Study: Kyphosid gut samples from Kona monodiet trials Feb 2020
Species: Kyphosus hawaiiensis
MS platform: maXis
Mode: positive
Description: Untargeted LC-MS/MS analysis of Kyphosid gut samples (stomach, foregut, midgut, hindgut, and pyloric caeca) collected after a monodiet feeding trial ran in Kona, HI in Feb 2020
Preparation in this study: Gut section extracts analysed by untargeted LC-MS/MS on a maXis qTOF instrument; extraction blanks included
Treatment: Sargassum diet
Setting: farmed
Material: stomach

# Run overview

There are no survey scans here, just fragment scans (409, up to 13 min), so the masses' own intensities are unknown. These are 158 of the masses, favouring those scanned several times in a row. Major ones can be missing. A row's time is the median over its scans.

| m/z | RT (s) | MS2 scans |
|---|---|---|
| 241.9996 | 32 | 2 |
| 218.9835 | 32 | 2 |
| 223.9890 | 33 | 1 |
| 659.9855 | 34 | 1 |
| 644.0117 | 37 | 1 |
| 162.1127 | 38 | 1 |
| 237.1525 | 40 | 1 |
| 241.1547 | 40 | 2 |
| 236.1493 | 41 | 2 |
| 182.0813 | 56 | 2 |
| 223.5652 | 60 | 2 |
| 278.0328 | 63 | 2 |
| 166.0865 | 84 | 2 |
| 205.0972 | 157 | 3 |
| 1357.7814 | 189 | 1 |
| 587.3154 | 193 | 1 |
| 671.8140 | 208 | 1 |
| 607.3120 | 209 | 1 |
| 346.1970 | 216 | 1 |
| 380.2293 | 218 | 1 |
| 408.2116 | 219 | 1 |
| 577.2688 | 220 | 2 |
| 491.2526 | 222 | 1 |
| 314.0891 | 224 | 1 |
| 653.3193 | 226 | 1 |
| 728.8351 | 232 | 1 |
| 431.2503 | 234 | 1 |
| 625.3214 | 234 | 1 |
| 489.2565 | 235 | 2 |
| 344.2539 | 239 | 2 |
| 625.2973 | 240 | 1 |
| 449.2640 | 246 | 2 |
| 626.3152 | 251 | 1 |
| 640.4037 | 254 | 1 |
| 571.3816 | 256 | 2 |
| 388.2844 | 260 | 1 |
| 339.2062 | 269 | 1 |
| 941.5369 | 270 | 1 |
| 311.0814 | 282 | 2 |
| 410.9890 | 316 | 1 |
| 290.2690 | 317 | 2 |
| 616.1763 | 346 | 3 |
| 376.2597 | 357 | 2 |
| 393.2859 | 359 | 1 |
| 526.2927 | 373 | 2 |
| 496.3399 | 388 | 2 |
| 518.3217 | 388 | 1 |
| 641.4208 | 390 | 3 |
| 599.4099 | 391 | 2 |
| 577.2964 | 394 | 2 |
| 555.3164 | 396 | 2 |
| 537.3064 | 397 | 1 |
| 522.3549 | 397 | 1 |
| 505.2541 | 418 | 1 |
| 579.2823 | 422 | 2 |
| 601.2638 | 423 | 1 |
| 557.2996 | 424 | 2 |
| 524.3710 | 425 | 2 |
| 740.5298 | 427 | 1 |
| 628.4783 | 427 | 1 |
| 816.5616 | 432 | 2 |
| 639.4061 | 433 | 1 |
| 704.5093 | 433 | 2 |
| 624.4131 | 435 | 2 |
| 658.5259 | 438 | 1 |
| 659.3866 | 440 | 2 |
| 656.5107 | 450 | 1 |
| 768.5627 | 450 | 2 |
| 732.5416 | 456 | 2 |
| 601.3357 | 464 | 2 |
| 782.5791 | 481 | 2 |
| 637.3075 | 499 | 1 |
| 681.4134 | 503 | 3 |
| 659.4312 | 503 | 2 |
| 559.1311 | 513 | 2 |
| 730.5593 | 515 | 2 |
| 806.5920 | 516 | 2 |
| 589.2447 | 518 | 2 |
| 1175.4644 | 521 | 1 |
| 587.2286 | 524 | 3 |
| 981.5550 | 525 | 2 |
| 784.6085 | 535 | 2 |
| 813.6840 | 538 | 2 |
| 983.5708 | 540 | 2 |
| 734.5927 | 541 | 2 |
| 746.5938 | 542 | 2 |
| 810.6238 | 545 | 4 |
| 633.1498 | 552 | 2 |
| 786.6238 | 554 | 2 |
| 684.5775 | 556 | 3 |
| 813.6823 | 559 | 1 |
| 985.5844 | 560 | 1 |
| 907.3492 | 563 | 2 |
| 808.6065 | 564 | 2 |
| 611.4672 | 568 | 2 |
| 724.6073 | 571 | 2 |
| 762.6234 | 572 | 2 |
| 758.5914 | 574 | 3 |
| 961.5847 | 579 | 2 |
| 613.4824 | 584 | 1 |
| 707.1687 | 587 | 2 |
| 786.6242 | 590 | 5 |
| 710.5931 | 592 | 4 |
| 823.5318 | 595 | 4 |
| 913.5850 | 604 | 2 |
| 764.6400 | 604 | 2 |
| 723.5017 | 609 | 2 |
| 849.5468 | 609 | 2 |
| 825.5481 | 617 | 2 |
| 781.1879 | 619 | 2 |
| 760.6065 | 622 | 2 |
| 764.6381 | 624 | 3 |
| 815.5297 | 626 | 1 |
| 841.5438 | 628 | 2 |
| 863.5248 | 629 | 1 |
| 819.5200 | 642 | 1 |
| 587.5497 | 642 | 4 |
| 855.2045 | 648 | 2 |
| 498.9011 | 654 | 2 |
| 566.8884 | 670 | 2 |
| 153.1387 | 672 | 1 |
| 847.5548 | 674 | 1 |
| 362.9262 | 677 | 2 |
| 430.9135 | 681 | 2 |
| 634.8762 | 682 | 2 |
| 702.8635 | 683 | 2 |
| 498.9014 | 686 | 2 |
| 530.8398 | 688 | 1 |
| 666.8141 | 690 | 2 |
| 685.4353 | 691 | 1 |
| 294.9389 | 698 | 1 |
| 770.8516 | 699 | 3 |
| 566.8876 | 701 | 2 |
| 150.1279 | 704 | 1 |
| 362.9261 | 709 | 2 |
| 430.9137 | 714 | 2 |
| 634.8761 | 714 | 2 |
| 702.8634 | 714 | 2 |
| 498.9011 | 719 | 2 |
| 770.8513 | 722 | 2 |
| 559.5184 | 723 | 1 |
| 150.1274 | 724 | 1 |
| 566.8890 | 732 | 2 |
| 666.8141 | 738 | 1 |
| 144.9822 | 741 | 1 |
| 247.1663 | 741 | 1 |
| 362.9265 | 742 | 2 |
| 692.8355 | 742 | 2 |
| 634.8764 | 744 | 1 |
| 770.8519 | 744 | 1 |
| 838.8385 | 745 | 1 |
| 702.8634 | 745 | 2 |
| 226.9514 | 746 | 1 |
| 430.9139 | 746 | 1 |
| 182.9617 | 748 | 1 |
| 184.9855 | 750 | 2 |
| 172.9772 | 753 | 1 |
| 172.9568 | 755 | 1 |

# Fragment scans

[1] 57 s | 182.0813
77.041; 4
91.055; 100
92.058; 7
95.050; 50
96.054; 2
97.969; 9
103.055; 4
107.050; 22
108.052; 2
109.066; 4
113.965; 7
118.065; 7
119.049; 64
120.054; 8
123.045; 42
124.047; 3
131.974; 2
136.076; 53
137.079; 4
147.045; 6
[M+H]+, C9H11NO3, NC(Cc1ccc(O)cc1)C(=O)O, Tyrosine [level 2].
Assigned peaks: 147.045 C9H7O2+ | 136.076 C8H10NO+ tyrosine immonium | 123.045 C7H7O2+ | 119.049 C8H7O+ | 107.050 C7H7O+ hydroxybenzyl | 95.050 C6H7O+ | 91.055 C7H7+ benzyl/tropylium

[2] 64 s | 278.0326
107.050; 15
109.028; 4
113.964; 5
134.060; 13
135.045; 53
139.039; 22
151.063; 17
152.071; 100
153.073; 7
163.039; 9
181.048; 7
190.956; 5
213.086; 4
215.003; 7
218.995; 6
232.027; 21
Tentatively DOPA sulfate, NC(Cc1ccc(O)c(OS(=O)(=O)O)c1)C(=O)O (C9H11NO7S, [M+H]+). Estimated probability 0.50.
Assigned peaks: 232.027 C8H10NO5S+ | 218.995 C7H7O6S+ | 152.071 C8H10NO2+ | 151.063 C8H9NO2+• | 139.039 C7H7O3+ | 135.045 C8H7O2+ | 134.060 C8H8NO+ | 113.964 C3NO2S+ | 109.028 C6H5O2+ | 107.050 C7H7O+
Structure candidates for C9H11NO7S [M+H]+, most likely first: DOPA sulfate, NC(Cc1ccc(O)c(OS(=O)(=O)O)c1)C(=O)O, p=0.50 | something else, p=0.50

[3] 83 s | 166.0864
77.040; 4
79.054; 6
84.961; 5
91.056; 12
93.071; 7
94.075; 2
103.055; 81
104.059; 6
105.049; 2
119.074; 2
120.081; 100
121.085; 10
Phenylalanine, C9H11NO2, [M+H]+, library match (level 2). SMILES NC(Cc1ccccc1)C(=O)O.
Assigned peaks: 120.081 C8H10N+ phenylalanine immonium | 103.055 C8H7+ | 79.054 C6H7+

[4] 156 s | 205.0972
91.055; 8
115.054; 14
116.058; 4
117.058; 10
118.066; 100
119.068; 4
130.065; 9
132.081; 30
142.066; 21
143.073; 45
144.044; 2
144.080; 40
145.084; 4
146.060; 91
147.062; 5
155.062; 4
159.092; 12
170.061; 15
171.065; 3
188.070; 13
[M+H]+, C11H12N2O2, NC(Cc1c[nH]c2ccccc12)C(=O)O, Tryptophan [level 2] Stereochemistry is not determined. Class: Indoles and derivatives.
Assigned peaks: 188.070 C11H10NO2+ | 170.061 C11H8NO+ | 159.092 C10H11N2+ tryptophan immonium | 146.060 C9H8NO+ | 144.080 C10H10N+ | 143.073 C10H9N+• | 132.081 C9H10N+ | 130.065 C9H8N+ indolylmethyl (quinolinium) | 118.066 C8H8N+ | 115.054 C9H7+

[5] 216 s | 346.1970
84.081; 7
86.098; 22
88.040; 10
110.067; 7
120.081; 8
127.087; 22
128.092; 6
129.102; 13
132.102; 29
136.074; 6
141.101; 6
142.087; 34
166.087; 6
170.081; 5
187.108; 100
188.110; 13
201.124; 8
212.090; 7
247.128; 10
Tentatively Leu-Asp-Val, CC(C)CC(N)C(=O)NC(CC(=O)O)C(=O)NC(C(=O)O)C(C)C or a related isomer (C15H27N3O6, [M+H]+). Estimated probability 0.51.
Assigned peaks: 247.128 C10H19N2O5+ | 201.124 C9H17N2O3+ | 187.108 C8H15N2O3+ | 170.081 C8H12NO3+ | 166.087 C9H12NO2+ | 142.087 C7H12NO2+ | 132.102 C6H14NO2+ | 129.102 C6H13N2O+ | 127.087 C6H11N2O+ | 120.081 C8H10N+ | 88.040 C3H6NO2+ | 84.081 C5H10N+

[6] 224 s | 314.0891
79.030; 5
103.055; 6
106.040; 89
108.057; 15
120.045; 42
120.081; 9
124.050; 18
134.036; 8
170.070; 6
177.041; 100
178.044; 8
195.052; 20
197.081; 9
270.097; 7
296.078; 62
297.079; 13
Likely 4-[(2,4-dioxo-1H-pteridin-6-yl)methylamino]benzoic acid, O=C(O)c1ccc(NCc2cnc3[nH]c(=O)[nH]c(=O)c3n2)cc1 (C14H11N5O4, [M+H]+). Estimated probability 0.75. Class: Pteridines and derivatives.
Assigned peaks: 296.078 C14H10N5O3+ | 270.097 C13H12N5O2+ | 195.052 C7H7N4O3+ | 177.041 C7H5N4O2+ | 124.050 C5H6N3O+ | 120.045 C7H6NO+ | 108.057 C5H6N3+ | 106.040 C5H4N3+ | 79.030 C4H3N2+
Structure candidates for C14H11N5O4 [M+H]+, most likely first: 4-[(2,4-dioxo-1H-pteridin-6-yl)methylamino]benzoic acid, O=C(O)c1ccc(NCc2cnc3[nH]c(=O)[nH]c(=O)c3n2)cc1, p=0.75 | something else, p=0.25

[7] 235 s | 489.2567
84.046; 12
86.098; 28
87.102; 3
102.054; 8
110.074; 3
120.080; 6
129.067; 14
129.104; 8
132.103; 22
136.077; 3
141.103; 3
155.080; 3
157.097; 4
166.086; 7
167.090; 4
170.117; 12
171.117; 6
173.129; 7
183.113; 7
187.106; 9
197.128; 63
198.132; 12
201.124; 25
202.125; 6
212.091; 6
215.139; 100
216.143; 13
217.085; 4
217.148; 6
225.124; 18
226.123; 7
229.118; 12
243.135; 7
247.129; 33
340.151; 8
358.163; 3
Likely formula C21H36N4O9 ([M+H]+, ion C21H37N4O9+). Estimated probability 0.97.
Assigned peaks: 340.151 C15H22N3O6+ | 247.129 C10H19N2O5+ | 243.135 C11H19N2O4+ | 229.118 C10H17N2O4+ | 226.123 C15H16NO+ | 225.124 C11H17N2O3+ | 215.139 C10H19N2O3+ | 212.091 C10H14NO4+ | 201.124 C9H17N2O3+ | 197.128 C10H17N2O2+ | 183.113 C9H15N2O2+ | 173.129 C8H17N2O2+ | 171.117 C13H15+ | 170.117 C9H16NO2+ | 166.086 C9H12NO2+ | 132.103 C6H14NO2+ | 120.080 C8H10N+ | 102.054 C4H8NO2+

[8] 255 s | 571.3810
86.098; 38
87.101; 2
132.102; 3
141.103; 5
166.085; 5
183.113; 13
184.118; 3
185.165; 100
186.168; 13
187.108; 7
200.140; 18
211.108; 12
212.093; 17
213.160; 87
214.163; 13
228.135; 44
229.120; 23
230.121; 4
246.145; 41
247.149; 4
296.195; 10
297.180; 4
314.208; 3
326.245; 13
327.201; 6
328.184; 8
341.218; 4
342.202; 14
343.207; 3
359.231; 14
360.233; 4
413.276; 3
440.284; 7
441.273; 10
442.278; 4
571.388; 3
Likely formula C27H50N6O7 ([M+H]+, ion C27H51N6O7+). Estimated probability 0.99. Class: Carboxylic acids and derivatives.
Assigned peaks: 571.388 C27H51N6O7+ precursor | 342.202 C16H28N3O5+ | 328.184 C10H26N5O7+ | 326.245 C17H32N3O3+ | 246.145 C10H20N3O4+ | 228.135 C10H18N3O3+ | 213.160 C11H21N2O2+ | 212.093 C11H10N5+ | 211.108 C10H15N2O3+ | 200.140 C9H18N3O2+ | 187.108 C8H15N2O3+ | 185.165 C10H21N2O+ | 183.113 C9H15N2O2+ | 141.103 C7H13N2O+

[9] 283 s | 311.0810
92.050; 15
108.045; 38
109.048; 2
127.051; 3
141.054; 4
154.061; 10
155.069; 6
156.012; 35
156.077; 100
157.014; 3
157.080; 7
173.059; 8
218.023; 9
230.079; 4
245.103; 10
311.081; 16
Likely Sulfadimethoxine, COc1cc(NS(=O)(=O)c2ccc(N)cc2)nc(OC)n1 (C12H14N4O4S, [M+H]+). Estimated probability 0.79.
Assigned peaks: 311.081 C12H15N4O4S+ precursor | 245.103 C12H13N4O2+ | 218.023 C6H8N3O4S+ | 156.077 C6H10N3O2+ | 156.012 C6H6NO2S+ | 154.061 C6H8N3O2+ | 108.045 C6H6NO+ | 92.050 C6H6N+
Structure candidates for C12H14N4O4S [M+H]+, most likely first: Sulfadimethoxine, COc1cc(NS(=O)(=O)c2ccc(N)cc2)nc(OC)n1, p=0.79 | sulphamoprine, COc1cc(OC)nc(NS(=O)(=O)c2ccc(N)cc2)n1, p=0.09 | Sulfadoxine, COc1ncnc(NS(=O)(=O)c2ccc(N)cc2)c1OC, p=0.05 | something else, p=0.07

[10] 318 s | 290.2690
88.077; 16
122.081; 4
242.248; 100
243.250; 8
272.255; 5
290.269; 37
Likely formula C16H35NO3 ([M+H]+, ion C16H36NO3+). Estimated probability 0.81. Class: Organonitrogen compounds.
Assigned peaks: 290.269 C16H36NO3+ precursor | 242.248 C15H32NO+ | 122.081 C4H12NO3+
Structure candidates for C16H35NO3 [M+H]+, most likely first: N,N-bis(2-hydroxyethyl)dodecan-1-amine oxide, CCCCCCCCCCCC[N+]([O-])(CCO)CCO, p=0.46 | something else, p=0.54

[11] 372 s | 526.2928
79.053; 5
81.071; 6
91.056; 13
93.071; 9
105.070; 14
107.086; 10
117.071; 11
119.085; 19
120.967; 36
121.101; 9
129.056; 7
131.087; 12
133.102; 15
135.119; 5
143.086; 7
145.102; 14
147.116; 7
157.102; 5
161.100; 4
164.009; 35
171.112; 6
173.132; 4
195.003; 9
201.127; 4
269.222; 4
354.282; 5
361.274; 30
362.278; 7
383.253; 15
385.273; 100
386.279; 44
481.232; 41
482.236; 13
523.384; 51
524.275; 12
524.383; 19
Fragments are those of a lysophosphatidylethanolamine. Mass fits LPE 22:6, C27H44NO7P, as [M+H]+.
Assigned peaks: 385.273 C25H37O3+ | 361.274 C23H37O3+ | 201.127 C14H17O+ | 173.132 C13H17+ | 157.102 C12H13+ | 147.116 C11H15+ | 145.102 C11H13+ | 143.086 C11H11+ | 133.102 C10H13+ | 131.087 C10H11+ | 121.101 C9H13+ | 107.086 C8H11+ | 105.070 C8H9+

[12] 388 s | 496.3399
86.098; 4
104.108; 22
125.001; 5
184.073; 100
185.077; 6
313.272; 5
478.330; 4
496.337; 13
Fragments are those of a lysophosphatidylcholine. Mass fits LPC 16:0, C24H50NO7P, as [M+H]+. The spectrum gives chain length, not branching or attachment site.
Assigned peaks: 496.337 C24H51NO7P+ precursor | 313.272 C19H37O3+ | 184.073 C5H15NO4P+ | 125.001 C2H6O4P+ | 104.108 C5H14NO+

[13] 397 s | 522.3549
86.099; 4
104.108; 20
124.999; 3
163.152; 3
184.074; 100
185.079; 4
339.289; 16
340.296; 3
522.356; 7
[M+H]+ of LPC 18:1, C26H52NO7P (rule-based lipid annotation).
Assigned peaks: 522.356 C26H53NO7P+ precursor | 339.289 C21H39O3+ | 184.074 C5H15NO4P+ | 104.108 C5H14NO+

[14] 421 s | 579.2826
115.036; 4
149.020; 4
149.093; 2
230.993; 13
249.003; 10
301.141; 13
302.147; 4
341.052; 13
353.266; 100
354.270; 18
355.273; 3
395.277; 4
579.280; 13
Likely the lipid SQMG 16:0 (C25H48O11S, [M+Na]+). Estimated probability 0.74.
Assigned peaks: 579.280 C25H48NaO11S+ precursor | 395.277 C21H40NaO5+ | 353.266 C19H38NaO4+ | 341.052 C9H18NaO10S+

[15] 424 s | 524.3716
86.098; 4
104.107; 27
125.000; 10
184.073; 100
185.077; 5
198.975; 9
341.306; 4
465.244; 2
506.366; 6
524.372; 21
Fragments are those of a lysophosphatidylcholine. Mass fits LPC 18:0, C26H54NO7P, as [M+H]+.
Assigned peaks: 524.372 C26H55NO7P+ precursor | 341.306 C21H41O3+ | 184.073 C5H15NO4P+ | 125.000 C2H6O4P+ | 104.107 C5H14NO+

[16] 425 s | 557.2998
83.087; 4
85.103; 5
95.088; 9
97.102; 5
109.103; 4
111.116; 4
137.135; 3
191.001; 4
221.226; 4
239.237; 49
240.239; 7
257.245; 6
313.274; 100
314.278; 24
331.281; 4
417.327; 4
Appears at about the same time as scan 14, and the two masses fit one molecule, C25H48O11S, as [M+Na]+ there and [M+H]+ here. A weak lead: SQMG 16:0, C25H48O11S, [M+H]+. This ion alone may not settle the call. Estimated probability 0.69.
Assigned peaks: 313.274 C19H37O3+ | 239.237 C16H31O+ | 111.116 C8H15+ | 97.102 C7H13+

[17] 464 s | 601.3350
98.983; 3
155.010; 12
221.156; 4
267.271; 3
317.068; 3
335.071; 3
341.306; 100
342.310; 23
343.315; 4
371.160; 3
Likely the lipid LPI 18:0 (C27H53O12P, [M+H]+). Estimated probability 0.78.
Assigned peaks: 341.306 C21H41O3+ | 155.010 C3H8O5P+

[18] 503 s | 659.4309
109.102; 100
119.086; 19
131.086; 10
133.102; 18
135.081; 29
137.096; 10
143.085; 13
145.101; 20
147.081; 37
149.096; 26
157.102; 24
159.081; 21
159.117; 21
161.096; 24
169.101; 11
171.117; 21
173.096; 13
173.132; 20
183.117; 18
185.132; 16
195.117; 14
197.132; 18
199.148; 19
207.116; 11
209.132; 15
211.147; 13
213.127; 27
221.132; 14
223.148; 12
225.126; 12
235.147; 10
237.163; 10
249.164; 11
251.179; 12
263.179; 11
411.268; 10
Fucoxanthin, C42H58O6, [M+H]+, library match (level 2). SMILES CC(=O)OC1CC(C)(C)C(=C=CC(C)=CC=CC(C)=CC=CC=C(C)C=CC=C(C)C(=O)CC23OC2(C)CC(O)CC3(C)C)C(C)(O)C1.
Assigned peaks: 263.179 C20H23+ | 251.179 C19H23+ | 249.164 C19H21+ | 237.163 C18H21+ | 235.147 C18H19+ | 223.148 C17H19+ | 221.132 C17H17+ | 213.127 C15H17O+ | 211.147 C16H19+ | 209.132 C16H17+ | 207.116 C16H15+ | 199.148 C15H19+ | 197.132 C15H17+ | 195.117 C15H15+ | 185.132 C14H17+ | 183.117 C14H15+ | 173.132 C13H17+ | 173.096 C12H13O+ | 171.117 C13H15+ | 169.101 C13H13+ | 161.096 C11H13O+ | 159.117 C12H15+ | 159.081 C11H11O+ | 157.102 C12H13+ | 149.096 C10H13O+ | 147.081 C10H11O+ | 145.101 C11H13+ | 143.085 C11H11+ | 137.096 C9H13O+ | 135.081 C9H11O+ | 133.102 C10H13+ | 119.086 C9H11+ | 109.102 C8H13+

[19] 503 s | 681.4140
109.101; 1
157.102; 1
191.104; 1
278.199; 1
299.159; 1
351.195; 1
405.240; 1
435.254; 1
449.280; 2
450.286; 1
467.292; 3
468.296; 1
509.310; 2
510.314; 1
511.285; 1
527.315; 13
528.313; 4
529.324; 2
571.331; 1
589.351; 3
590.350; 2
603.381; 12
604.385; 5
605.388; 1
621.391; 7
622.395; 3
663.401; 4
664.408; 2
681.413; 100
Comes out with scan 18, and the two masses fit one molecule, C42H58O6, as [M+H]+ there and [M+Na]+ here. Likely Fucoxanthin, CC(=O)OC1CC(C)(C)C(=C=CC(C)=CC=CC(C)=CC=CC=C(C)C=CC=C(C)C(=O)CC23OC2(C)CC(O)CC3(C)C)C(C)(O)C1 (C42H58O6, [M+Na]+). Estimated probability 0.80.
Assigned peaks: 681.413 C42H58NaO6+ precursor | 663.401 C42H56NaO5+ | 621.391 C40H54NaO4+ | 467.292 C31H40NaO2+ | 449.280 C31H38NaO+ | 435.254 C28H35O4+ | 405.240 C25H34NaO3+ | 191.104 C10H16NaO2+ | 157.102 C12H13+ | 109.101 C8H13+
Structure candidates for C42H58O6 [M+Na]+, most likely first: Fucoxanthin, CC(=O)OC1CC(C)(C)C(=C=CC(C)=CC=CC(C)=CC=CC=C(C)C=CC=C(C)C(=O)CC23OC2(C)CC(O)CC3(C)C)C(C)(O)C1, p=0.80 | CC(=O)OC1CC(C)(C)C2(C=CC(C)=CC=CC(C)=CC=CC=C(C)C=CC=C(C)C(=O)CC34OC3(C)CC(O)CC4(C)C)OC2(C)C1, p=0.03 | something else, p=0.17

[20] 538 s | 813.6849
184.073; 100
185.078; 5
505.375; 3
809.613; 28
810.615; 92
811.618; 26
SM 42:2;O2, C47H93N2O6P, [M+H]+; sphingomyelin by its class-specific fragments.
Assigned peaks: 184.073 C5H15NO4P+

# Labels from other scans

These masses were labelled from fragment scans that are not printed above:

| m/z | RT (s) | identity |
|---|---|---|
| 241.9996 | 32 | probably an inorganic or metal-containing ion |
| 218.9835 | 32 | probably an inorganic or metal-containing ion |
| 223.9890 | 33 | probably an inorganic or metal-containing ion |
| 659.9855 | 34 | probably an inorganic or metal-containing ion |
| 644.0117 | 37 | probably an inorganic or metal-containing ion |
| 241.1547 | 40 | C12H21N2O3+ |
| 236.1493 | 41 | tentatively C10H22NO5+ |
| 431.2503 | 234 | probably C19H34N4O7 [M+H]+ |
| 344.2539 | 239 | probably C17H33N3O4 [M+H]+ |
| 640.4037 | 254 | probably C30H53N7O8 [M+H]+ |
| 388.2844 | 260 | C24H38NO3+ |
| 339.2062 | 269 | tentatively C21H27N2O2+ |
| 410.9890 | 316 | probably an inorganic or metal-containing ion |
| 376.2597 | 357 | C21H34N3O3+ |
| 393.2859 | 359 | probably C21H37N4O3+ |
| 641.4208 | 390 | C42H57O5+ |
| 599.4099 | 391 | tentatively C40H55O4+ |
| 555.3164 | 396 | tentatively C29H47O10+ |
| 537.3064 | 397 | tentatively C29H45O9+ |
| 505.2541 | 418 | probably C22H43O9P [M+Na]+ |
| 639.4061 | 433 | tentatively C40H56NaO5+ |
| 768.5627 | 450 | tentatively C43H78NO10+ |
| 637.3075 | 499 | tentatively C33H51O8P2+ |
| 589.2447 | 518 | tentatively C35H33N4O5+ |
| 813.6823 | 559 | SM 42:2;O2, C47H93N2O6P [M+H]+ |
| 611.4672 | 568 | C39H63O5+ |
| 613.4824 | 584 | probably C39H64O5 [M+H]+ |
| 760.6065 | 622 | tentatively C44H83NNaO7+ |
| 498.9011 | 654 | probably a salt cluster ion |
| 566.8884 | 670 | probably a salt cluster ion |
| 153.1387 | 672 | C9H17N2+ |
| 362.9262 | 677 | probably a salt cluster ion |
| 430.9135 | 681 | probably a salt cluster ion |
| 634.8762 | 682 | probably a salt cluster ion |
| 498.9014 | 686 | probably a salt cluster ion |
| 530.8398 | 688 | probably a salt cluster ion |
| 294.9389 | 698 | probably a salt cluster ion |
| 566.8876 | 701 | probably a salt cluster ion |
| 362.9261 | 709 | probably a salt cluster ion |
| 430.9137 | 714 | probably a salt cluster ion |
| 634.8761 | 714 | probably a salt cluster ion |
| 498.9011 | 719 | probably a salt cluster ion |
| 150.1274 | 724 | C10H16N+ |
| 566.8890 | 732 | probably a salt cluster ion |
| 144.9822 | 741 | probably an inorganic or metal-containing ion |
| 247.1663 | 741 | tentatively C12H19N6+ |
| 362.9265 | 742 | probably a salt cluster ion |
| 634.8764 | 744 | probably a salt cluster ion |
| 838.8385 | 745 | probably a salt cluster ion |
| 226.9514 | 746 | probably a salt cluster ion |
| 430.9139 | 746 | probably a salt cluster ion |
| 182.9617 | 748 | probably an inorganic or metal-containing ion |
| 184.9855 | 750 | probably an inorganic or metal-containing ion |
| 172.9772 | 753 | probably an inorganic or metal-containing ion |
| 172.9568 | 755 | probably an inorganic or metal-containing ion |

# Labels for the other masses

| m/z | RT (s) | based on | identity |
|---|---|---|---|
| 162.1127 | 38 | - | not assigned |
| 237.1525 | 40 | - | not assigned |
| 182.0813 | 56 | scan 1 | putatively Tyrosine, C9H11NO3 [M+H]+ |
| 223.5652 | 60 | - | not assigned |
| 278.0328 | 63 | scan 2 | tentatively DOPA sulfate, C9H11NO7S [M+H]+ |
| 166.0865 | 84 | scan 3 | putatively Phenylalanine, C9H11NO2 [M+H]+ |
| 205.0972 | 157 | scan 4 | putatively Tryptophan, C11H12N2O2 [M+H]+ |
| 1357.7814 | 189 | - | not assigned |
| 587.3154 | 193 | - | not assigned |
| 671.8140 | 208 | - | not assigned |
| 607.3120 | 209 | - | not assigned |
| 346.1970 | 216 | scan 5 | tentatively Leu-Asp-Val or an isomer, C15H27N3O6 [M+H]+ |
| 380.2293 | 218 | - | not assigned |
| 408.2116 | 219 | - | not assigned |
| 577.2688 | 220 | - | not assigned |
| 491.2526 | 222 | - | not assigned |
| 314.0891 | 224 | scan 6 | likely 4-[(2,4-dioxo-1H-pteridin-6-yl)methylamino]benzoic acid, C14H11N5O4 [M+H]+ |
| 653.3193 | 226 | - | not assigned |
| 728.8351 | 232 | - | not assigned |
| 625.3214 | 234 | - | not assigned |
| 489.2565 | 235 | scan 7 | probably C21H36N4O9 [M+H]+ |
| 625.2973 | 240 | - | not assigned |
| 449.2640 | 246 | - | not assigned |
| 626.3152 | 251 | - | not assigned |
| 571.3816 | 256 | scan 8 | probably C27H50N6O7 [M+H]+ |
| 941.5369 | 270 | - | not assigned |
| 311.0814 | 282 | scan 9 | likely Sulfadimethoxine, C12H14N4O4S [M+H]+, often an added standard |
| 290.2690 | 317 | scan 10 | probably C16H35NO3 [M+H]+ |
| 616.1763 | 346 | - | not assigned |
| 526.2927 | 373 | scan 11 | LPE 22:6, C27H44NO7P [M+H]+ |
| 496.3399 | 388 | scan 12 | LPC 16:0, C24H50NO7P [M+H]+ |
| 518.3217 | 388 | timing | probably [M+Na]+ of the molecule that gives 496.3399 (LPC 16:0) |
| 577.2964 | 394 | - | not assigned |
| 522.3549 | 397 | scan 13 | LPC 18:1, C26H52NO7P [M+H]+ |
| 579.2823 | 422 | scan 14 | likely SQMG 16:0, C25H48O11S [M+Na]+ |
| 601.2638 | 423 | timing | probably [M+2Na-H]+ of the molecule that gives 579.2823 (likely SQMG 16:0) |
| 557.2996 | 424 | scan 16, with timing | probably [M+H]+ of the molecule that gives 579.2823 (likely SQMG 16:0) |
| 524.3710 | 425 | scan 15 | LPC 18:0, C26H54NO7P [M+H]+ |
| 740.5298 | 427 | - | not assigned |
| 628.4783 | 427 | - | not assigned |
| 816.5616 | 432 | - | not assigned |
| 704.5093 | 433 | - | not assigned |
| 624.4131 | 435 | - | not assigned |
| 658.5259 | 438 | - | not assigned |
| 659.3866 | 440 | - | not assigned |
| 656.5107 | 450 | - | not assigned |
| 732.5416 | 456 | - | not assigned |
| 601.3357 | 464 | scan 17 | likely LPI 18:0, C27H53O12P [M+H]+ |
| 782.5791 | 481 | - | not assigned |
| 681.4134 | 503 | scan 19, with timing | probably [M+Na]+ of the molecule that gives 659.4312 (putatively Fucoxanthin) |
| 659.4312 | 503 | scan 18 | putatively Fucoxanthin, C42H58O6 [M+H]+ |
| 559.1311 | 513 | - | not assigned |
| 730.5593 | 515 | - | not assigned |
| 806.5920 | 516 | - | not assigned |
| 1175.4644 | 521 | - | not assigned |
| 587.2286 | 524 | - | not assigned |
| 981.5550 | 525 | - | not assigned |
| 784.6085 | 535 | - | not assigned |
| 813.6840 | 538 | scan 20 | SM 42:2;O2, C47H93N2O6P [M+H]+ |
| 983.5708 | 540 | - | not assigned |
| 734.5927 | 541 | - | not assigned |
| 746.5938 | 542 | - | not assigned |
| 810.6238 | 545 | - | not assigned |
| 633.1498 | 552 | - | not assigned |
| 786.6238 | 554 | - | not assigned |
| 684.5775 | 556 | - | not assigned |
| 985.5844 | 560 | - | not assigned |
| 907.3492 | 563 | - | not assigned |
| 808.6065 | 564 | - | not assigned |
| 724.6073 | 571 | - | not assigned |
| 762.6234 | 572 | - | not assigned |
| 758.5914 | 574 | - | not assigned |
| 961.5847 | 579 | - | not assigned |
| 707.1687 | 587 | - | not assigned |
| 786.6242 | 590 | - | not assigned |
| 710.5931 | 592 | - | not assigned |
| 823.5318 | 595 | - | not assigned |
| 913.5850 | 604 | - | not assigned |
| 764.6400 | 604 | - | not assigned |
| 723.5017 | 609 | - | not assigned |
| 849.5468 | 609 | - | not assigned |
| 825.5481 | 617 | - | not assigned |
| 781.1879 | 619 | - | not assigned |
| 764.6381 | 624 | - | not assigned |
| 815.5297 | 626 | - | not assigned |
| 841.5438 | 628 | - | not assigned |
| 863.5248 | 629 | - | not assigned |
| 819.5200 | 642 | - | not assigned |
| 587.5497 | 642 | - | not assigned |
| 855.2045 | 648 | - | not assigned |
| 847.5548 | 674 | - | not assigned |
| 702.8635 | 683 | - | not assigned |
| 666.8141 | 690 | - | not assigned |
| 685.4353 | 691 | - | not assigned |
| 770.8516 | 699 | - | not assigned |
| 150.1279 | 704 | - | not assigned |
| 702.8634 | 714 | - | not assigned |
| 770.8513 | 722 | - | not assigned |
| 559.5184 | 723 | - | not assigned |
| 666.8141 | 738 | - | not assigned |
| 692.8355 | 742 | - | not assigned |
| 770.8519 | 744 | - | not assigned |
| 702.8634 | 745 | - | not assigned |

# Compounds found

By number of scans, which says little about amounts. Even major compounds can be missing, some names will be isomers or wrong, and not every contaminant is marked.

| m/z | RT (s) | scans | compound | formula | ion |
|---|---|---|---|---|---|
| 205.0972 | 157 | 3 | putatively Tryptophan | C11H12N2O2 | [M+H]+ |
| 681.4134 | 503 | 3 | putatively Fucoxanthin | C42H58O6 | probably [M+Na]+ |
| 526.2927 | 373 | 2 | LPE 22:6 | C27H44NO7P | [M+H]+ |
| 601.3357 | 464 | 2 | likely LPI 18:0 | C27H53O12P | [M+H]+ |
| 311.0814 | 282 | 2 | likely Sulfadimethoxine, often an added standard | C12H14N4O4S | [M+H]+ |
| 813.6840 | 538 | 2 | SM 42:2;O2 | C47H93N2O6P | [M+H]+ |
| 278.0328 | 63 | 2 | tentatively DOPA sulfate | C9H11NO7S | [M+H]+ |
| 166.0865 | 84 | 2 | putatively Phenylalanine | C9H11NO2 | [M+H]+ |
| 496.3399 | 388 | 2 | LPC 16:0 | C24H50NO7P | [M+H]+ |
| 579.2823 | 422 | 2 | likely SQMG 16:0 | C25H48O11S | [M+Na]+ |
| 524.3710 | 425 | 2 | LPC 18:0 | C26H54NO7P | [M+H]+ |
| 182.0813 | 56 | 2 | putatively Tyrosine | C9H11NO3 | [M+H]+ |
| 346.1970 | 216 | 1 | tentatively Leu-Asp-Val or an isomer | C15H27N3O6 | [M+H]+ |
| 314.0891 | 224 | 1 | likely 4-[(2,4-dioxo-1H-pteridin-6-yl)methylamino]benzoic acid | C14H11N5O4 | [M+H]+ |
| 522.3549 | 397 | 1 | LPC 18:1 | C26H52NO7P | [M+H]+ |